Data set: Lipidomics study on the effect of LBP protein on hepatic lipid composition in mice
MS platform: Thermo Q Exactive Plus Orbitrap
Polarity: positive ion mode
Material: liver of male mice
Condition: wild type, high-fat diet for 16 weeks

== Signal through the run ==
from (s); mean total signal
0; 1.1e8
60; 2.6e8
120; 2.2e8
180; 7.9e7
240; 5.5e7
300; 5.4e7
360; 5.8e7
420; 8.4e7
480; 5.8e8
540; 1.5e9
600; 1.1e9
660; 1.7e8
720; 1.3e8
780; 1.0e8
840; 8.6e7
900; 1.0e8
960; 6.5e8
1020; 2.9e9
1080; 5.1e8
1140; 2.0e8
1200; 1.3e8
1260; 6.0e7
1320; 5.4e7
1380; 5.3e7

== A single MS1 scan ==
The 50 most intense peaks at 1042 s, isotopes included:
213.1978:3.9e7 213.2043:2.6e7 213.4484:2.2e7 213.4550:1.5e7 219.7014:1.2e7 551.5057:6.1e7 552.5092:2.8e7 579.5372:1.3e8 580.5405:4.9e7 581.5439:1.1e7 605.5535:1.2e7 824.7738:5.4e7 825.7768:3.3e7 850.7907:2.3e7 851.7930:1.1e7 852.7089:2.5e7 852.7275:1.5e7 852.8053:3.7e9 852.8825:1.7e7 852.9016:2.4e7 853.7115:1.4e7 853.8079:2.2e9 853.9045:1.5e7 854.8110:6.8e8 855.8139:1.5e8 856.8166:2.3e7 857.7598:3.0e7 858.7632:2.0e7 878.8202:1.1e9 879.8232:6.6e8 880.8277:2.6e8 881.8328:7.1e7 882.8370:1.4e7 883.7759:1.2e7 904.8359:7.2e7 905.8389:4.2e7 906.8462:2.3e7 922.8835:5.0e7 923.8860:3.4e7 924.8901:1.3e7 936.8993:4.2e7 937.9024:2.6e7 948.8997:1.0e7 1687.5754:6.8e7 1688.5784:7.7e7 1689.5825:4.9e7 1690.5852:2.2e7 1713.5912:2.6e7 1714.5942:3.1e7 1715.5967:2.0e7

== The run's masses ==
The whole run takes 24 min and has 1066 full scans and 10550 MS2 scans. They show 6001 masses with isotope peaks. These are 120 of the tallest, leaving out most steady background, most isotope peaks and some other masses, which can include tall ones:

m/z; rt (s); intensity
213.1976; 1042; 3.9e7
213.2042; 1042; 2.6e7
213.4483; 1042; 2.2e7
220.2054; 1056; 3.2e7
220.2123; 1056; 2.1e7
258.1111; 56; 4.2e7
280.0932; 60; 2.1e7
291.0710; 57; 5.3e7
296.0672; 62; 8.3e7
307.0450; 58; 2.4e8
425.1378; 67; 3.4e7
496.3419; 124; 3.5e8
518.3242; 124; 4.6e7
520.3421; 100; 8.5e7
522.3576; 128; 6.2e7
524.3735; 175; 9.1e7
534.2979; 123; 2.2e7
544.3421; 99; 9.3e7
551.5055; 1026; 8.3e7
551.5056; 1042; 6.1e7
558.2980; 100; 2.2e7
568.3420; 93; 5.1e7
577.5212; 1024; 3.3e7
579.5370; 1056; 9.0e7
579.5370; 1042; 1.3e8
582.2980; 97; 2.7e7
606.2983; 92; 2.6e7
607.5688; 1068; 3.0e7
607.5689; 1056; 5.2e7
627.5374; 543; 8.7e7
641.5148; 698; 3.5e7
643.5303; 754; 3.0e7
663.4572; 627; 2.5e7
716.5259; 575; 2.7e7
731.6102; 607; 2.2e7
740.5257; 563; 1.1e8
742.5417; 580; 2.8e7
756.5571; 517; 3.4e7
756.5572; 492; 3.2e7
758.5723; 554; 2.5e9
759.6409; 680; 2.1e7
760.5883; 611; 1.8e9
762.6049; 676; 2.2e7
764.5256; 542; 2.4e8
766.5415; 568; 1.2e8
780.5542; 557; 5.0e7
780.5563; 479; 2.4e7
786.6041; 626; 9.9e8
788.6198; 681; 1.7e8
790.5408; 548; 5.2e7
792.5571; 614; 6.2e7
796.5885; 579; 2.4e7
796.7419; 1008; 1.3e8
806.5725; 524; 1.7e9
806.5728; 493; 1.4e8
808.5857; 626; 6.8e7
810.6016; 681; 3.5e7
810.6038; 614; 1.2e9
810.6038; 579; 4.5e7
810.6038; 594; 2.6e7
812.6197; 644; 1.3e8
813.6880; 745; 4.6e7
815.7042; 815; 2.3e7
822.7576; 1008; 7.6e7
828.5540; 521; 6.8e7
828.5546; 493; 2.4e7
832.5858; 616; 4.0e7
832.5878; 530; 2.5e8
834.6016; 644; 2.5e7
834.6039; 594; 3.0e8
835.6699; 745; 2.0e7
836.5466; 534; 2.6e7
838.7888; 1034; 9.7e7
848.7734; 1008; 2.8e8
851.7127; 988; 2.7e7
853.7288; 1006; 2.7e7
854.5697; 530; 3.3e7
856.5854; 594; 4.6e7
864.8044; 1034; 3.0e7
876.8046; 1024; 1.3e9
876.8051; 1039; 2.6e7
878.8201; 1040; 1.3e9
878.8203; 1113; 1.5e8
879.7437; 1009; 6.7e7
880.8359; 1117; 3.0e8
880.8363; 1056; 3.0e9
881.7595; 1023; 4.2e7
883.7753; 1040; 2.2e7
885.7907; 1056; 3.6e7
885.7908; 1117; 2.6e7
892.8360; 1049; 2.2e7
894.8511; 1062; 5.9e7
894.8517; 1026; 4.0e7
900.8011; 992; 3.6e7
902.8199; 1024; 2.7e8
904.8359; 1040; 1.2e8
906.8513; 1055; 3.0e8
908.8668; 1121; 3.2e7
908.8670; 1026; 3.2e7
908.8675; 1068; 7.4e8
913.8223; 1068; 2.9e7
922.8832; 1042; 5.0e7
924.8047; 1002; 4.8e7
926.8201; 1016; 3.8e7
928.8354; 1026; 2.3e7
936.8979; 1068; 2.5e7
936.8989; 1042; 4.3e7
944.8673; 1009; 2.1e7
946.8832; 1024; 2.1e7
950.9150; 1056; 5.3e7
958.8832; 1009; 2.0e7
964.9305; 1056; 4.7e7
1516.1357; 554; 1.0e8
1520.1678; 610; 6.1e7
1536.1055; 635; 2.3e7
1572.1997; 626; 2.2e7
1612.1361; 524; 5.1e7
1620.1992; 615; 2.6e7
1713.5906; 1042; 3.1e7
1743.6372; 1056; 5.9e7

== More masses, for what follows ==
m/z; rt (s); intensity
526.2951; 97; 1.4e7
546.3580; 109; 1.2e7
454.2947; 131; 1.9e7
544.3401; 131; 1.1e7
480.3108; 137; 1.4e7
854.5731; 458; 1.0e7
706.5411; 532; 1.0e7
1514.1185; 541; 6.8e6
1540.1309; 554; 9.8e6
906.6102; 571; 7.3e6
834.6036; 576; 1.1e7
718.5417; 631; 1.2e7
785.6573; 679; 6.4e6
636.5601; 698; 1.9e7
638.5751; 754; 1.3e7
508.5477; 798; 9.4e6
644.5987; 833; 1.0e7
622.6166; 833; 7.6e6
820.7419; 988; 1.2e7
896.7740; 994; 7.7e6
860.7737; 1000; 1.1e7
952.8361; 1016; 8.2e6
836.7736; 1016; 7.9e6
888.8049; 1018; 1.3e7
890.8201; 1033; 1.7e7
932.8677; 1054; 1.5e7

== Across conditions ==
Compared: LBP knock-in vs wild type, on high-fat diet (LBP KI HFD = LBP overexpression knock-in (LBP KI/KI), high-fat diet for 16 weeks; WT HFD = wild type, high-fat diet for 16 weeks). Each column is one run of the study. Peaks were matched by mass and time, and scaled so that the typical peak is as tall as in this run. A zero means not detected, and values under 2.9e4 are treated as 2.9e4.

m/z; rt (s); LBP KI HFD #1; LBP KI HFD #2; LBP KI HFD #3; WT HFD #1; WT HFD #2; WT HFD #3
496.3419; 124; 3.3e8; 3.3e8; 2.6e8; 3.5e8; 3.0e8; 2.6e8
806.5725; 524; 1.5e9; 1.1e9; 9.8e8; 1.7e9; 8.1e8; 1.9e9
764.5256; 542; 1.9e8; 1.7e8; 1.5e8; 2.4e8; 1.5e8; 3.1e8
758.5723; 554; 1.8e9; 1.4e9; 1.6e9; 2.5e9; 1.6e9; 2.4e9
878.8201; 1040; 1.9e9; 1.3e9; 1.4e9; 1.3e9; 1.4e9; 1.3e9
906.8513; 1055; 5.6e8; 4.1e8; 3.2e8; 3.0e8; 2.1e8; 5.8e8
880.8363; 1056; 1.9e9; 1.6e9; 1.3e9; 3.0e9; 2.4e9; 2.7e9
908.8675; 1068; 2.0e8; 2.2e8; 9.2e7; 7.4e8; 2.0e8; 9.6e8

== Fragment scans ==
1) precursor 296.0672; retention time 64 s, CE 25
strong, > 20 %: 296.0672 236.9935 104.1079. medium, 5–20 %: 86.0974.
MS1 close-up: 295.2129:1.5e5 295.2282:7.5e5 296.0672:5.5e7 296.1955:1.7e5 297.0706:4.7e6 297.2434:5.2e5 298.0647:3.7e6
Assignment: C8H20NO6P, seen as [M+K]+; assigned to Glycero-3-phosphocholine, C[N+](C)(C)CCOP(=O)([O-])OCC(O)CO.
Peak formulas, by exact mass:
86.0974 C5H12N+
104.1079 C5H14NO+ choline
236.9935 C5H11KO6P+ (piece *CCOP(=O)([O-])OCC(O)CO)
296.0672 C8H20KNO6P+ precursor
Possible structures for C8H20NO6P [M+K]+ (probability):
Glycero-3-phosphocholine, C[N+](C)(C)CCOP(=O)([O-])OCC(O)CO 95%
other 5%

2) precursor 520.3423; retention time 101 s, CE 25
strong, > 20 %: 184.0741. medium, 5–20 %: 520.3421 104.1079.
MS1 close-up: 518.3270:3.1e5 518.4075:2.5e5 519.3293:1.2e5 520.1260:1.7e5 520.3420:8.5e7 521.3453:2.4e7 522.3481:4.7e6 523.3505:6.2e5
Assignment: lysophosphatidylcholine; LPC 18:2; C26H50NO7P; [M+H]+.
Peak formulas, by exact mass:
104.1079 C5H14NO+
184.0741 C5H15NO4P+
520.3421 C26H51NO7P+ precursor

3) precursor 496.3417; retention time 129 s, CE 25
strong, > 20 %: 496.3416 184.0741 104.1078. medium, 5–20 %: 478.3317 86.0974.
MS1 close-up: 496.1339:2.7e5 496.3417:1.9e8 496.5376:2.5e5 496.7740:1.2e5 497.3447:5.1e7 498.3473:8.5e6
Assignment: LPC 16:0, C24H50NO7P, [M+H]+; lysophosphatidylcholine by its class-specific fragments. Branching and the place of the chain on the backbone are not determined.
Peak formulas, by exact mass:
86.0974 C5H12N+
104.1078 C5H14NO+
184.0741 C5H15NO4P+
478.3317 C24H49NO6P+ loss of H2O
496.3416 C24H51NO7P+ precursor

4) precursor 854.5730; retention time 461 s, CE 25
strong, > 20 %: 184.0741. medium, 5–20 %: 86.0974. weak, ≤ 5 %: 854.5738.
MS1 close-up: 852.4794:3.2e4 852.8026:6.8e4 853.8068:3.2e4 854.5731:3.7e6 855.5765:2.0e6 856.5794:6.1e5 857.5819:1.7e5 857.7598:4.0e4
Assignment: Lipid PC 42:10 (C50H80NO8P, [M+H]+); chains and positions are not fixed.
Peak formulas, by exact mass:
86.0974 C5H12N+
184.0741 C5H15NO4P+
854.5738 C50H81NO8P+ precursor

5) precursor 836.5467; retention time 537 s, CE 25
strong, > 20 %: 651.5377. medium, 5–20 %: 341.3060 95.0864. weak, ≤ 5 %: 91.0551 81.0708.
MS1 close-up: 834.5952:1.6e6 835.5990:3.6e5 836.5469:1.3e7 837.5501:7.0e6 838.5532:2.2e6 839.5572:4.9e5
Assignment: Lipid: PS 40:6 (C46H78NO10P, [M+H]+).
Peak formulas, by exact mass:
81.0708 C6H9+
91.0551 C7H7+
95.0864 C7H11+

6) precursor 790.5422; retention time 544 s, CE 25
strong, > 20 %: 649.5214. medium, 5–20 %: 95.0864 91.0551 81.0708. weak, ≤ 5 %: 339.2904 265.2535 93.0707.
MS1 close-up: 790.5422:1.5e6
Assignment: [M+H]+ of PE 40:7, C45H76NO8P (rule-based lipid annotation). Only the total of carbons and double bonds is known.
Peak formulas, by exact mass:
81.0708 C6H9+
91.0551 C7H7+
93.0707 C7H9+
95.0864 C7H11+

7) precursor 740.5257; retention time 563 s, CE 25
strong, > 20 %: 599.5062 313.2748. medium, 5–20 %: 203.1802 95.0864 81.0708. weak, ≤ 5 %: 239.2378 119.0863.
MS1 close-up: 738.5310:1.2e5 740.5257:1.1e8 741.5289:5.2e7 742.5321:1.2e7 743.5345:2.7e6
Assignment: phosphatidylethanolamine; PE 36:4; C41H74NO8P; [M+H]+. Only the total of carbons and double bonds is known.
Peak formulas, by exact mass:
81.0708 C6H9+
95.0864 C7H11+
119.0863 C9H11+
203.1802 C15H23+
599.5062 C39H67O4+

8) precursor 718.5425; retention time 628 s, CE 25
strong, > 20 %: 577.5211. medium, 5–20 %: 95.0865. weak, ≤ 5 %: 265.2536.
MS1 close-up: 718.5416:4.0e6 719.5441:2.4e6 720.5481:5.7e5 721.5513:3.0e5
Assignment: Lipid: PE 34:1 (C39H76NO8P, [M+H]+).
Peak formulas, by exact mass:
95.0865 C7H11+

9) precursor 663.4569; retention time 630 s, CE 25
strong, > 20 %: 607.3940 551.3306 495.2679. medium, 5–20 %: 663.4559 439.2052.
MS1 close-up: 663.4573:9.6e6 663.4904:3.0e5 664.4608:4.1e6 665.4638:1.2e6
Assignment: Neutral formula C42H63O4P ([M+H]+); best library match Tris(2,4-di-tert-butylphenyl)phosphate, SMILES CC(C)(C)c1ccc(OP(=O)(Oc2ccc(C(C)(C)C)cc2C(C)(C)C)Oc2ccc(C(C)(C)C)cc2C(C)(C)C)c(C(C)(C)C)c1.
Peak formulas, by exact mass:
439.2052 C26H32O4P+
495.2679 C30H40O4P+
607.3940 C38H56O4P+ loss of C4H8
663.4559 C42H64O4P+ precursor

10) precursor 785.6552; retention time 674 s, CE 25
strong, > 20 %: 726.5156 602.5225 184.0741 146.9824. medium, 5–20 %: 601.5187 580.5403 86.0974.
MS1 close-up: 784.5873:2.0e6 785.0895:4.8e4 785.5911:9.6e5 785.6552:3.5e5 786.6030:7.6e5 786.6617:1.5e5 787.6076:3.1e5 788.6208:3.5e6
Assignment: Lipid SM 40:2;O2 (C45H89N2O6P, [M+H]+); chains and positions are not fixed.
Peak formulas, by exact mass:
86.0974 C5H12N+
184.0741 C5H15NO4P+

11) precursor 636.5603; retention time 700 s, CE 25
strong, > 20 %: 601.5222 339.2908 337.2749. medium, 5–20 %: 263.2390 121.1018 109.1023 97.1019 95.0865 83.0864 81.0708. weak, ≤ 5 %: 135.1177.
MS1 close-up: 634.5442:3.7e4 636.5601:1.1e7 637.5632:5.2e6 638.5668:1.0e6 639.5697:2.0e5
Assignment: Level 3: DG 18:1_18:2 | C39H70O5 | [M+NH4]+. Double-bond positions are not determined.
Peak formulas, by exact mass:
81.0708 C6H9+
83.0864 C6H11+
95.0865 C7H11+
97.1019 C7H13+
109.1023 C8H13+
121.1018 C9H13+
135.1177 C10H15+
263.2390 C18H31O+
339.2908 C21H39O3+
601.5222 C39H69O4+ loss of H2O + NH3

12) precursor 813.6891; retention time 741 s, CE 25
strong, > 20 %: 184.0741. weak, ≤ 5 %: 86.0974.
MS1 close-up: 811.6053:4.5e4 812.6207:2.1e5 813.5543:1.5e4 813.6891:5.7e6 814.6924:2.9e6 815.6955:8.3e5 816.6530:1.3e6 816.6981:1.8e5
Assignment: Lipid SM 42:2;O2 (C47H93N2O6P, [M+H]+); chains and positions are not fixed.
Peak formulas, by exact mass:
86.0974 C5H12N+
184.0741 C5H15NO4P+

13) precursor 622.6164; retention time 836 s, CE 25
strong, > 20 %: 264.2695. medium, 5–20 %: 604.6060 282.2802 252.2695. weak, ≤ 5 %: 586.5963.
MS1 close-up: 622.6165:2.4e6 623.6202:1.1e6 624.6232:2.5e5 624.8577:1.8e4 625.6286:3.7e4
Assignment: [M+H]+ of Cer 18:1;O2/22:0, C40H79NO3 (rule-based lipid annotation). Double-bond positions are not determined.
Peak formulas, by exact mass:
586.5963 C40H76NO+ loss of 2 H2O
604.6060 C40H78NO2+ loss of H2O

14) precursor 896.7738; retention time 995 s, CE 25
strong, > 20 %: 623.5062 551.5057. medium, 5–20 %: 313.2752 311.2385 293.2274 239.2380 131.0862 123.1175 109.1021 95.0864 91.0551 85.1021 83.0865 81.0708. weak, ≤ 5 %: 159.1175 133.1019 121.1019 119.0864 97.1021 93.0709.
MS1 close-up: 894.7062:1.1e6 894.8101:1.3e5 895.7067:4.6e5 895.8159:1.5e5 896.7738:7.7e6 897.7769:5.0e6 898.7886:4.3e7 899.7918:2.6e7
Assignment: triacylglycerol; TG 54:6; C57H98O6; [M+NH4]+. Only the total of carbons and double bonds is known.
Peak formulas, by exact mass:
81.0708 C6H9+
83.0865 C6H11+
85.1021 C6H13+
91.0551 C7H7+
93.0709 C7H9+
95.0864 C7H11+
97.1021 C7H13+
109.1021 C8H13+
119.0864 C9H11+
121.1019 C9H13+
123.1175 C9H15+
131.0862 C10H11+
133.1019 C10H13+
159.1175 C12H15+
239.2380 C16H31O+
311.2385 C22H31O+
313.2752 C19H37O3+
551.5057 C35H67O4+
623.5062 C41H67O4+

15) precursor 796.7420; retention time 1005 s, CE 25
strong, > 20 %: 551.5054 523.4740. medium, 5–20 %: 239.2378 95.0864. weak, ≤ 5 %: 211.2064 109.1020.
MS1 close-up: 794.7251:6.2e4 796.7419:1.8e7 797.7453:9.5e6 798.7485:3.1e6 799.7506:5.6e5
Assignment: Level 3: TG 46:0 | C49H94O6 | [M+NH4]+.
Peak formulas, by exact mass:
95.0864 C7H11+
109.1020 C8H13+
211.2064 C14H27O+

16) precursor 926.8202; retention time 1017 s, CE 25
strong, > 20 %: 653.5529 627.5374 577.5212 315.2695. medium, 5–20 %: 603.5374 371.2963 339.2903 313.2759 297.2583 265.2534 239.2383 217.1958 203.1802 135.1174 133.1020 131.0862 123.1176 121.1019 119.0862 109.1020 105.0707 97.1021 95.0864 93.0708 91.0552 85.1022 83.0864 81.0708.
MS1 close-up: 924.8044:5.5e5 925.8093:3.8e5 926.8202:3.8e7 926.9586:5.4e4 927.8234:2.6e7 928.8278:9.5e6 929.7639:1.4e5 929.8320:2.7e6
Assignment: [M+NH4]+ of TG 56:5, C59H104O6 (rule-based lipid annotation).
Peak formulas, by exact mass:
81.0708 C6H9+
83.0864 C6H11+
85.1022 C6H13+
91.0552 C7H7+
93.0708 C7H9+
95.0864 C7H11+
97.1021 C7H13+
105.0707 C8H9+
109.1020 C8H13+
119.0862 C9H11+
121.1019 C9H13+
123.1176 C9H15+
131.0862 C10H11+
133.1020 C10H13+
135.1174 C10H15+
203.1802 C15H23+
239.2383 C16H31O+
313.2759 C19H37O3+
371.2963 C25H39O2+
603.5374 C39H71O4+
627.5374 C41H71O4+
653.5529 C43H73O4+

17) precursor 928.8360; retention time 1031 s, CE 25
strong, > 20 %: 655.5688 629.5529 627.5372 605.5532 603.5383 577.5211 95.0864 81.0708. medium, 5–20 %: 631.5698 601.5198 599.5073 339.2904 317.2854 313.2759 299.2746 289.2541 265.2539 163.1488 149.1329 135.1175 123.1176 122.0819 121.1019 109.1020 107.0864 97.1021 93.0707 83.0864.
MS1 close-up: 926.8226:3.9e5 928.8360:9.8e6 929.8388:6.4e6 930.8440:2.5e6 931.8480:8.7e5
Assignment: Level 3: TG 56:4 | C59H106O6 | [M+NH4]+.
Peak formulas, by exact mass:
81.0708 C6H9+
83.0864 C6H11+
93.0707 C7H9+
95.0864 C7H11+
97.1021 C7H13+
107.0864 C8H11+
109.1020 C8H13+
121.1019 C9H13+
122.0819 C4H12NO3+
123.1176 C9H15+
135.1175 C10H15+
149.1329 C11H17+
163.1488 C12H19+
265.2539 C18H33O+
289.2541 C20H33O+
299.2746 C22H35+
313.2759 C19H37O3+
317.2854 C22H37O+
599.5073 C39H67O4+
603.5383 C39H71O4+
605.5532 C39H73O4+
627.5372 C41H71O4+
629.5529 C41H73O4+
631.5698 C41H75O4+
655.5688 C43H75O4+

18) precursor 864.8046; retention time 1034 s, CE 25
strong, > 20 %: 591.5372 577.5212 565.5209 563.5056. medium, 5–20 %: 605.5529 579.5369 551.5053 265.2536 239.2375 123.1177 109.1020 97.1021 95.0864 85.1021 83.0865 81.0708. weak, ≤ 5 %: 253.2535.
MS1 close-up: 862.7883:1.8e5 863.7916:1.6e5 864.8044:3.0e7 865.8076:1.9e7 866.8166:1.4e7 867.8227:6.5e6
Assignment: Lipid: TG 51:1 (C54H102O6, [M+NH4]+). Sum composition; the individual chains are not resolved.
Peak formulas, by exact mass:
81.0708 C6H9+
83.0865 C6H11+
85.1021 C6H13+
95.0864 C7H11+
97.1021 C7H13+
109.1020 C8H13+
123.1177 C9H15+
563.5056 C36H67O4+
591.5372 C38H71O4+
605.5529 C39H73O4+

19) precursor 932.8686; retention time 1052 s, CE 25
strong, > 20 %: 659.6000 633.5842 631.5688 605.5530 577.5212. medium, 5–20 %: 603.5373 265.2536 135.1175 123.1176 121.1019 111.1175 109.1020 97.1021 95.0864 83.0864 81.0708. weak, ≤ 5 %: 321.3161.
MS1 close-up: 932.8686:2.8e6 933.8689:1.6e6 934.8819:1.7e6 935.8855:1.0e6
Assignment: [M+NH4]+ of TG 56:2, C59H110O6 (rule-based lipid annotation). Only the total of carbons and double bonds is known.
Peak formulas, by exact mass:
81.0708 C6H9+
83.0864 C6H11+
95.0864 C7H11+
97.1021 C7H13+
109.1020 C8H13+
111.1175 C8H15+
121.1019 C9H13+
123.1176 C9H15+
135.1175 C10H15+
603.5373 C39H71O4+
605.5530 C39H73O4+
631.5688 C41H75O4+
633.5842 C41H77O4+
659.6000 C43H79O4+

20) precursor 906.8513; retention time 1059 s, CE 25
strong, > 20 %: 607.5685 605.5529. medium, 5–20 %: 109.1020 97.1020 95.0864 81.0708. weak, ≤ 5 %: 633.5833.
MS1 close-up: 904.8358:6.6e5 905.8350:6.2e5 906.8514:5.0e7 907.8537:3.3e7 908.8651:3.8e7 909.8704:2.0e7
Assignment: Level 3: TG 54:1 | C57H108O6 | [M+NH4]+.
Peak formulas, by exact mass:
81.0708 C6H9+
95.0864 C7H11+
97.1020 C7H13+
109.1020 C8H13+
605.5529 C39H73O4+
607.5685 C39H75O4+

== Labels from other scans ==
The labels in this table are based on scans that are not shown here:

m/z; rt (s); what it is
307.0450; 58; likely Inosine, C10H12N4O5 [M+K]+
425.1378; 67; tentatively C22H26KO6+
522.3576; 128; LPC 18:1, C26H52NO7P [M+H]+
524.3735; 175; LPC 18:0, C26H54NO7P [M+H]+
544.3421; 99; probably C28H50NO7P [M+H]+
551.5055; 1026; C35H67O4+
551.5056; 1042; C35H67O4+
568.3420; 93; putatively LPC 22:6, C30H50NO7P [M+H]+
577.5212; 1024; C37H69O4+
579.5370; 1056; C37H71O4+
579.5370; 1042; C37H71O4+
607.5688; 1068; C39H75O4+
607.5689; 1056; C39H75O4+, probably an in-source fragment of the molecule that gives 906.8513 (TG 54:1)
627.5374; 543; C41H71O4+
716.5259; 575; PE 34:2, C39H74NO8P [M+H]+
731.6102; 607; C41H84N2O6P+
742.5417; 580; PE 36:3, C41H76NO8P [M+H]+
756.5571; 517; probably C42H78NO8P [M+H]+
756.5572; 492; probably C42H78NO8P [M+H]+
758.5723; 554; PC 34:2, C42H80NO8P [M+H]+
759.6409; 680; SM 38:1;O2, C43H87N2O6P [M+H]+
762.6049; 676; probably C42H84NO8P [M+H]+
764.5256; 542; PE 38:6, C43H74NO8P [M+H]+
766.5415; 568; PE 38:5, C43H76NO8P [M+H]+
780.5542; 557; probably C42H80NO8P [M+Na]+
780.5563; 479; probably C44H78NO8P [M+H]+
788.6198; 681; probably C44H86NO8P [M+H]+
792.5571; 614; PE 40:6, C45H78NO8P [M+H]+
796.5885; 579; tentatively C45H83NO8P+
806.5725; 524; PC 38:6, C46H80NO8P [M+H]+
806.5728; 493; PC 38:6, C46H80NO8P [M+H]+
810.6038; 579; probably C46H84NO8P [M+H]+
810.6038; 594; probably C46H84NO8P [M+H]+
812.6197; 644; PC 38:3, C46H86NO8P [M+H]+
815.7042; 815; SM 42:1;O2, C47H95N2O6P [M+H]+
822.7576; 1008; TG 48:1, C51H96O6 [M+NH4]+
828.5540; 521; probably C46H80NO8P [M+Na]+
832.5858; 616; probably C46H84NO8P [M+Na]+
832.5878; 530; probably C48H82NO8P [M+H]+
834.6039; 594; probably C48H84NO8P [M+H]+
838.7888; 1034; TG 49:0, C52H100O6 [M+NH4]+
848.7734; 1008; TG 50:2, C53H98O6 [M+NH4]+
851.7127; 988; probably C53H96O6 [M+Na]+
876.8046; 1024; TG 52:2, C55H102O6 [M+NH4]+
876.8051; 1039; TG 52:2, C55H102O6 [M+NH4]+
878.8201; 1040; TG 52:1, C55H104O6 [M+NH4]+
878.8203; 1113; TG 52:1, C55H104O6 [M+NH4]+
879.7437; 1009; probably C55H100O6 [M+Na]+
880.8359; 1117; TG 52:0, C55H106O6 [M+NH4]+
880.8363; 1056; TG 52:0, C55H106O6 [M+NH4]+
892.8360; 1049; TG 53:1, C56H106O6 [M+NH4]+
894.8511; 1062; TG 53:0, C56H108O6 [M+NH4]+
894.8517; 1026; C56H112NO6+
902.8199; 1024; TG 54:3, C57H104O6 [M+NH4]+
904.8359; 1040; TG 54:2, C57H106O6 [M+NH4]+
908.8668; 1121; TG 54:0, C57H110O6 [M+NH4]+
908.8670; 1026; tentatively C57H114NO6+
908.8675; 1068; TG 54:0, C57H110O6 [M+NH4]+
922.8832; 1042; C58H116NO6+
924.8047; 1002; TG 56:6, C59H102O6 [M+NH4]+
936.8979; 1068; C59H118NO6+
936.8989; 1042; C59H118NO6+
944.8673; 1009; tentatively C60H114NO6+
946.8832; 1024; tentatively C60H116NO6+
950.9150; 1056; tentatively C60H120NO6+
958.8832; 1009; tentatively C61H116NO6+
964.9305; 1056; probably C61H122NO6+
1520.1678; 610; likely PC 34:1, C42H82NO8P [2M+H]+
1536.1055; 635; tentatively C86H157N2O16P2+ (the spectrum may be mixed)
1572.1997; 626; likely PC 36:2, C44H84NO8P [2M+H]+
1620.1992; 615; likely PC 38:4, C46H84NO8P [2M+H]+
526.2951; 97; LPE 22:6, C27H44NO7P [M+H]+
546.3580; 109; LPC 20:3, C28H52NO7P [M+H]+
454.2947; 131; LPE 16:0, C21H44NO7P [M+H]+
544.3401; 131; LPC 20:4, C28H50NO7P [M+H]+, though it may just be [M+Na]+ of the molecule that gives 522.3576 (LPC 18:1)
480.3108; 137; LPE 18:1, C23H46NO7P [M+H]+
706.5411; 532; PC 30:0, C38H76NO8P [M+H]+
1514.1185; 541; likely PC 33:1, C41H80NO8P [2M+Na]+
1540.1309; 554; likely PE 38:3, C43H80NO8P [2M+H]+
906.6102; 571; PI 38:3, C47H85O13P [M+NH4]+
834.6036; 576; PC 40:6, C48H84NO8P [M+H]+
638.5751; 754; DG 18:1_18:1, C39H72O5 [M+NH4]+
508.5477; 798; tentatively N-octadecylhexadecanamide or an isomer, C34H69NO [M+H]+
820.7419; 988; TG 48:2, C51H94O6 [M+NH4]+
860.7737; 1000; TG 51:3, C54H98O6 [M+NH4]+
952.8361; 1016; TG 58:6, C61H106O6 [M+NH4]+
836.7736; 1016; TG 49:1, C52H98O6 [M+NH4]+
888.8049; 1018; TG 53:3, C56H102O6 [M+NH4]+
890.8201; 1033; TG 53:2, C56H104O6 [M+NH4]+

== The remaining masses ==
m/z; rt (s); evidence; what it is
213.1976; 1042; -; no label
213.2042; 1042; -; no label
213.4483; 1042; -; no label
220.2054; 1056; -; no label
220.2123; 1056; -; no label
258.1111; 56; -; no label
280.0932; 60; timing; probably [M+Na]+ of the molecule that gives 296.0672 (Glycero-3-phosphocholine)
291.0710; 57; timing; probably [M+Na]+ of the molecule that gives 307.0450 (likely Inosine)
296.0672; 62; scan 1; Glycero-3-phosphocholine, C8H20NO6P [M+K]+
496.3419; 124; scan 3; LPC 16:0, C24H50NO7P [M+H]+
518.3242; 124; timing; probably [M+Na]+ of the molecule that gives 496.3419 (LPC 16:0)
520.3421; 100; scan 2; LPC 18:2, C26H50NO7P [M+H]+
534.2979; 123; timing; probably [M+K]+ of the molecule that gives 496.3419 (LPC 16:0)
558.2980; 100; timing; probably [M+K]+ of the molecule that gives 520.3421 (LPC 18:2)
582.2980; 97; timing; probably [M+K]+ of the molecule that gives 544.3421 (C28H50NO7P)
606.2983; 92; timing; probably [M+K]+ of the molecule that gives 568.3420 (putatively LPC 22:6)
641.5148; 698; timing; probably [M+Na]+ of the molecule that gives 636.5601 (DG 18:1_18:2)
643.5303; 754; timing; probably [M+Na]+ of the molecule that gives 638.5751 (DG 18:1_18:1)
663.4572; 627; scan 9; putatively Tris(2,4-di-tert-butylphenyl)phosphate, C42H63O4P [M+H]+, usually a lab contaminant
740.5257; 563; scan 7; PE 36:4, C41H74NO8P [M+H]+
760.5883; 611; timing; probably [M+H]+ of the molecule that gives 1520.1678 (likely PC 34:1)
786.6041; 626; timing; probably [M+H]+ of the molecule that gives 1572.1997 (likely PC 36:2)
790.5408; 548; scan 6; PE 40:7, C45H76NO8P [M+H]+
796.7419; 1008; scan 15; TG 46:0, C49H94O6 [M+NH4]+
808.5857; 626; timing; probably [M+Na]+ of the molecule that gives 1572.1997 (likely PC 36:2)
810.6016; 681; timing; probably [M+Na]+ of the molecule that gives 788.6198 (C44H86NO8P)
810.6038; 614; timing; probably [M+H]+ of the molecule that gives 1620.1992 (likely PC 38:4)
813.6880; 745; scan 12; SM 42:2;O2, C47H93N2O6P [M+H]+
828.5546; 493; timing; probably [M+Na]+ of the molecule that gives 806.5728 (PC 38:6)
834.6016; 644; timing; probably [M+Na]+ of the molecule that gives 812.6197 (PC 38:3)
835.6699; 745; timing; probably [M+Na]+ of the molecule that gives 813.6880 (SM 42:2;O2)
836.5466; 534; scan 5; PS 40:6, C46H78NO10P [M+H]+
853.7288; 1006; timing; probably [M+Na]+ of the molecule that gives 848.7734 (TG 50:2)
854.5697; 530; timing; probably [M+Na]+ of the molecule that gives 832.5878 (C48H82NO8P)
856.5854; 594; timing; probably [M+Na]+ of the molecule that gives 834.6039 (C48H84NO8P)
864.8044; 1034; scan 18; TG 51:1, C54H102O6 [M+NH4]+
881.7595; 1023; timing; probably [M+Na]+ of the molecule that gives 876.8046 (TG 52:2)
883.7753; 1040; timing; probably [M+Na]+ of the molecule that gives 878.8201 (TG 52:1)
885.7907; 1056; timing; probably [M+Na]+ of the molecule that gives 880.8363 (TG 52:0)
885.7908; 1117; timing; probably [M+Na]+ of the molecule that gives 880.8359 (TG 52:0)
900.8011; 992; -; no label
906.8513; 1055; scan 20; TG 54:1, C57H108O6 [M+NH4]+
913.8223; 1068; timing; probably [M+Na]+ of the molecule that gives 908.8675 (TG 54:0)
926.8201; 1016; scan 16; TG 56:5, C59H104O6 [M+NH4]+
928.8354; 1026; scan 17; TG 56:4, C59H106O6 [M+NH4]+
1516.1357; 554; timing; probably [2M+H]+ of the molecule that gives 758.5723 (PC 34:2)
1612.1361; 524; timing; probably [2M+H]+ of the molecule that gives 806.5725 (PC 38:6)
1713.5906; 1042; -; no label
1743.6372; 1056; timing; probably [2M+NH4]+ of the molecule that gives 880.8363 (TG 52:0)
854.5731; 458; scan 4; PC 42:10, C50H80NO8P [M+H]+
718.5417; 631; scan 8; PE 34:1, C39H76NO8P [M+H]+
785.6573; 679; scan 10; SM 40:2;O2, C45H89N2O6P [M+H]+
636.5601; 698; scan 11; DG 18:1_18:2, C39H70O5 [M+NH4]+
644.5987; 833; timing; probably [M+Na]+ of the molecule that gives 622.6166 (Cer 18:1;O2/22:0)
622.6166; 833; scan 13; Cer 18:1;O2/22:0, C40H79NO3 [M+H]+
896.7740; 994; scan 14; TG 54:6, C57H98O6 [M+NH4]+
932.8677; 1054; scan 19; TG 56:2, C59H110O6 [M+NH4]+

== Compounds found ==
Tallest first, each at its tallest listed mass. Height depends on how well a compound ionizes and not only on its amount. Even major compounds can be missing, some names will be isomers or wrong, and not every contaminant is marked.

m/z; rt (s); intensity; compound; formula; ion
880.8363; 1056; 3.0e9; TG 52:0; C55H106O6; [M+NH4]+
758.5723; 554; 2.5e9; PC 34:2; C42H80NO8P; [M+H]+
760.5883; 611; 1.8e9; likely PC 34:1; C42H82NO8P; probably [M+H]+
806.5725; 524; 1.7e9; PC 38:6; C46H80NO8P; [M+H]+
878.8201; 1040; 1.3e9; TG 52:1; C55H104O6; [M+NH4]+
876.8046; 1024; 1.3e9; TG 52:2; C55H102O6; [M+NH4]+
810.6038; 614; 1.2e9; likely PC 38:4; C46H84NO8P; probably [M+H]+
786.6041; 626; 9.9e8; likely PC 36:2; C44H84NO8P; probably [M+H]+
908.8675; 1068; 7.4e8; TG 54:0; C57H110O6; [M+NH4]+
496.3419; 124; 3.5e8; LPC 16:0; C24H50NO7P; [M+H]+
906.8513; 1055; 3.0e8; TG 54:1; C57H108O6; [M+NH4]+
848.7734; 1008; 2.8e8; TG 50:2; C53H98O6; [M+NH4]+
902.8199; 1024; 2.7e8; TG 54:3; C57H104O6; [M+NH4]+
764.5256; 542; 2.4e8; PE 38:6; C43H74NO8P; [M+H]+
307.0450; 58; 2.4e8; likely Inosine; C10H12N4O5; [M+K]+
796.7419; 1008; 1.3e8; TG 46:0; C49H94O6; [M+NH4]+
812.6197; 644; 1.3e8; PC 38:3; C46H86NO8P; [M+H]+
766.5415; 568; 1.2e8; PE 38:5; C43H76NO8P; [M+H]+
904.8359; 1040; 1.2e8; TG 54:2; C57H106O6; [M+NH4]+
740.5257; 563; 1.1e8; PE 36:4; C41H74NO8P; [M+H]+
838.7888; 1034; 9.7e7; TG 49:0; C52H100O6; [M+NH4]+
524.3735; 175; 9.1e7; LPC 18:0; C26H54NO7P; [M+H]+
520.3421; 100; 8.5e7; LPC 18:2; C26H50NO7P; [M+H]+
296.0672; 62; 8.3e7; Glycero-3-phosphocholine; C8H20NO6P; [M+K]+
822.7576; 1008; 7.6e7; TG 48:1; C51H96O6; [M+NH4]+
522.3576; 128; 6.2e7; LPC 18:1; C26H52NO7P; [M+H]+
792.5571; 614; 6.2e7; PE 40:6; C45H78NO8P; [M+H]+
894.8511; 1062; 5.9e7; TG 53:0; C56H108O6; [M+NH4]+
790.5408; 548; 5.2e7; PE 40:7; C45H76NO8P; [M+H]+
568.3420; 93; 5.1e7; putatively LPC 22:6; C30H50NO7P; [M+H]+
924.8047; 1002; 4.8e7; TG 56:6; C59H102O6; [M+NH4]+
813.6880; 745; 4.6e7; SM 42:2;O2; C47H93N2O6P; [M+H]+
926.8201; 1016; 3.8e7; TG 56:5; C59H104O6; [M+NH4]+
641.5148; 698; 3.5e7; DG 18:1_18:2; C39H70O5; probably [M+Na]+
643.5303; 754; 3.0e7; DG 18:1_18:1; C39H72O5; probably [M+Na]+
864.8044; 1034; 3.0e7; TG 51:1; C54H102O6; [M+NH4]+
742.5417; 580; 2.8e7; PE 36:3; C41H76NO8P; [M+H]+
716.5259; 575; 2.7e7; PE 34:2; C39H74NO8P; [M+H]+
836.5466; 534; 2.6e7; PS 40:6; C46H78NO10P; [M+H]+
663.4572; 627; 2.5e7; putatively Tris(2,4-di-tert-butylphenyl)phosphate, usually a lab contaminant; C42H63O4P; [M+H]+
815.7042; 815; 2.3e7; SM 42:1;O2; C47H95N2O6P; [M+H]+
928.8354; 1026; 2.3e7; TG 56:4; C59H106O6; [M+NH4]+
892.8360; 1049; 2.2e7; TG 53:1; C56H106O6; [M+NH4]+
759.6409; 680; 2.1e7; SM 38:1;O2; C43H87N2O6P; [M+H]+
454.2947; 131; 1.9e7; LPE 16:0; C21H44NO7P; [M+H]+
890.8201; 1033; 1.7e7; TG 53:2; C56H104O6; [M+NH4]+
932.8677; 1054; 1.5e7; TG 56:2; C59H110O6; [M+NH4]+
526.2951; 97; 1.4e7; LPE 22:6; C27H44NO7P; [M+H]+
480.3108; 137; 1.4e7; LPE 18:1; C23H46NO7P; [M+H]+
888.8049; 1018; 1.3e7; TG 53:3; C56H102O6; [M+NH4]+
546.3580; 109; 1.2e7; LPC 20:3; C28H52NO7P; [M+H]+
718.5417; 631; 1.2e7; PE 34:1; C39H76NO8P; [M+H]+
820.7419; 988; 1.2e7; TG 48:2; C51H94O6; [M+NH4]+
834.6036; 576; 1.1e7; PC 40:6; C48H84NO8P; [M+H]+
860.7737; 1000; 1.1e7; TG 51:3; C54H98O6; [M+NH4]+
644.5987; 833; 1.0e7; Cer 18:1;O2/22:0; C40H79NO3; probably [M+Na]+
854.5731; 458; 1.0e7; PC 42:10; C50H80NO8P; [M+H]+
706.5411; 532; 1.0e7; PC 30:0; C38H76NO8P; [M+H]+
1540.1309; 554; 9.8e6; likely PE 38:3; C43H80NO8P; [2M+H]+
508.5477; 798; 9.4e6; tentatively N-octadecylhexadecanamide or an isomer; C34H69NO; [M+H]+
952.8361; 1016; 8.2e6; TG 58:6; C61H106O6; [M+NH4]+
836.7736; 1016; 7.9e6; TG 49:1; C52H98O6; [M+NH4]+
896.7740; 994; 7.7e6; TG 54:6; C57H98O6; [M+NH4]+
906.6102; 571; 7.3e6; PI 38:3; C47H85O13P; [M+NH4]+
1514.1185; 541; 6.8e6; likely PC 33:1; C41H80NO8P; [2M+Na]+
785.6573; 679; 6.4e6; SM 40:2;O2; C45H89N2O6P; [M+H]+

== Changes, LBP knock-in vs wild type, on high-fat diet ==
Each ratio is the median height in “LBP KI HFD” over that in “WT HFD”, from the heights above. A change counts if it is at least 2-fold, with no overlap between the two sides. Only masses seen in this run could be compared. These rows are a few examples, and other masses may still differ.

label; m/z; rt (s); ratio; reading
TG 54:1, C57H108O6 [M+NH4]+; 906.8513; 1055; 1.4; not clearly different
LPC 16:0, C24H50NO7P [M+H]+; 496.3419; 124; 1.1; not clearly different
TG 52:1, C55H104O6 [M+NH4]+; 878.8201; 1040; 1.1; not clearly different
PE 38:6, C43H74NO8P [M+H]+; 764.5256; 542; 0.71; not clearly different
PC 34:2, C42H80NO8P [M+H]+; 758.5723; 554; 0.667; not clearly different
PC 38:6, C46H80NO8P [M+H]+; 806.5725; 524; 0.65; not clearly different
TG 52:0, C55H106O6 [M+NH4]+; 880.8363; 1056; 0.59; not clearly different
TG 54:0, C57H110O6 [M+NH4]+; 908.8675; 1068; 0.27; not clearly different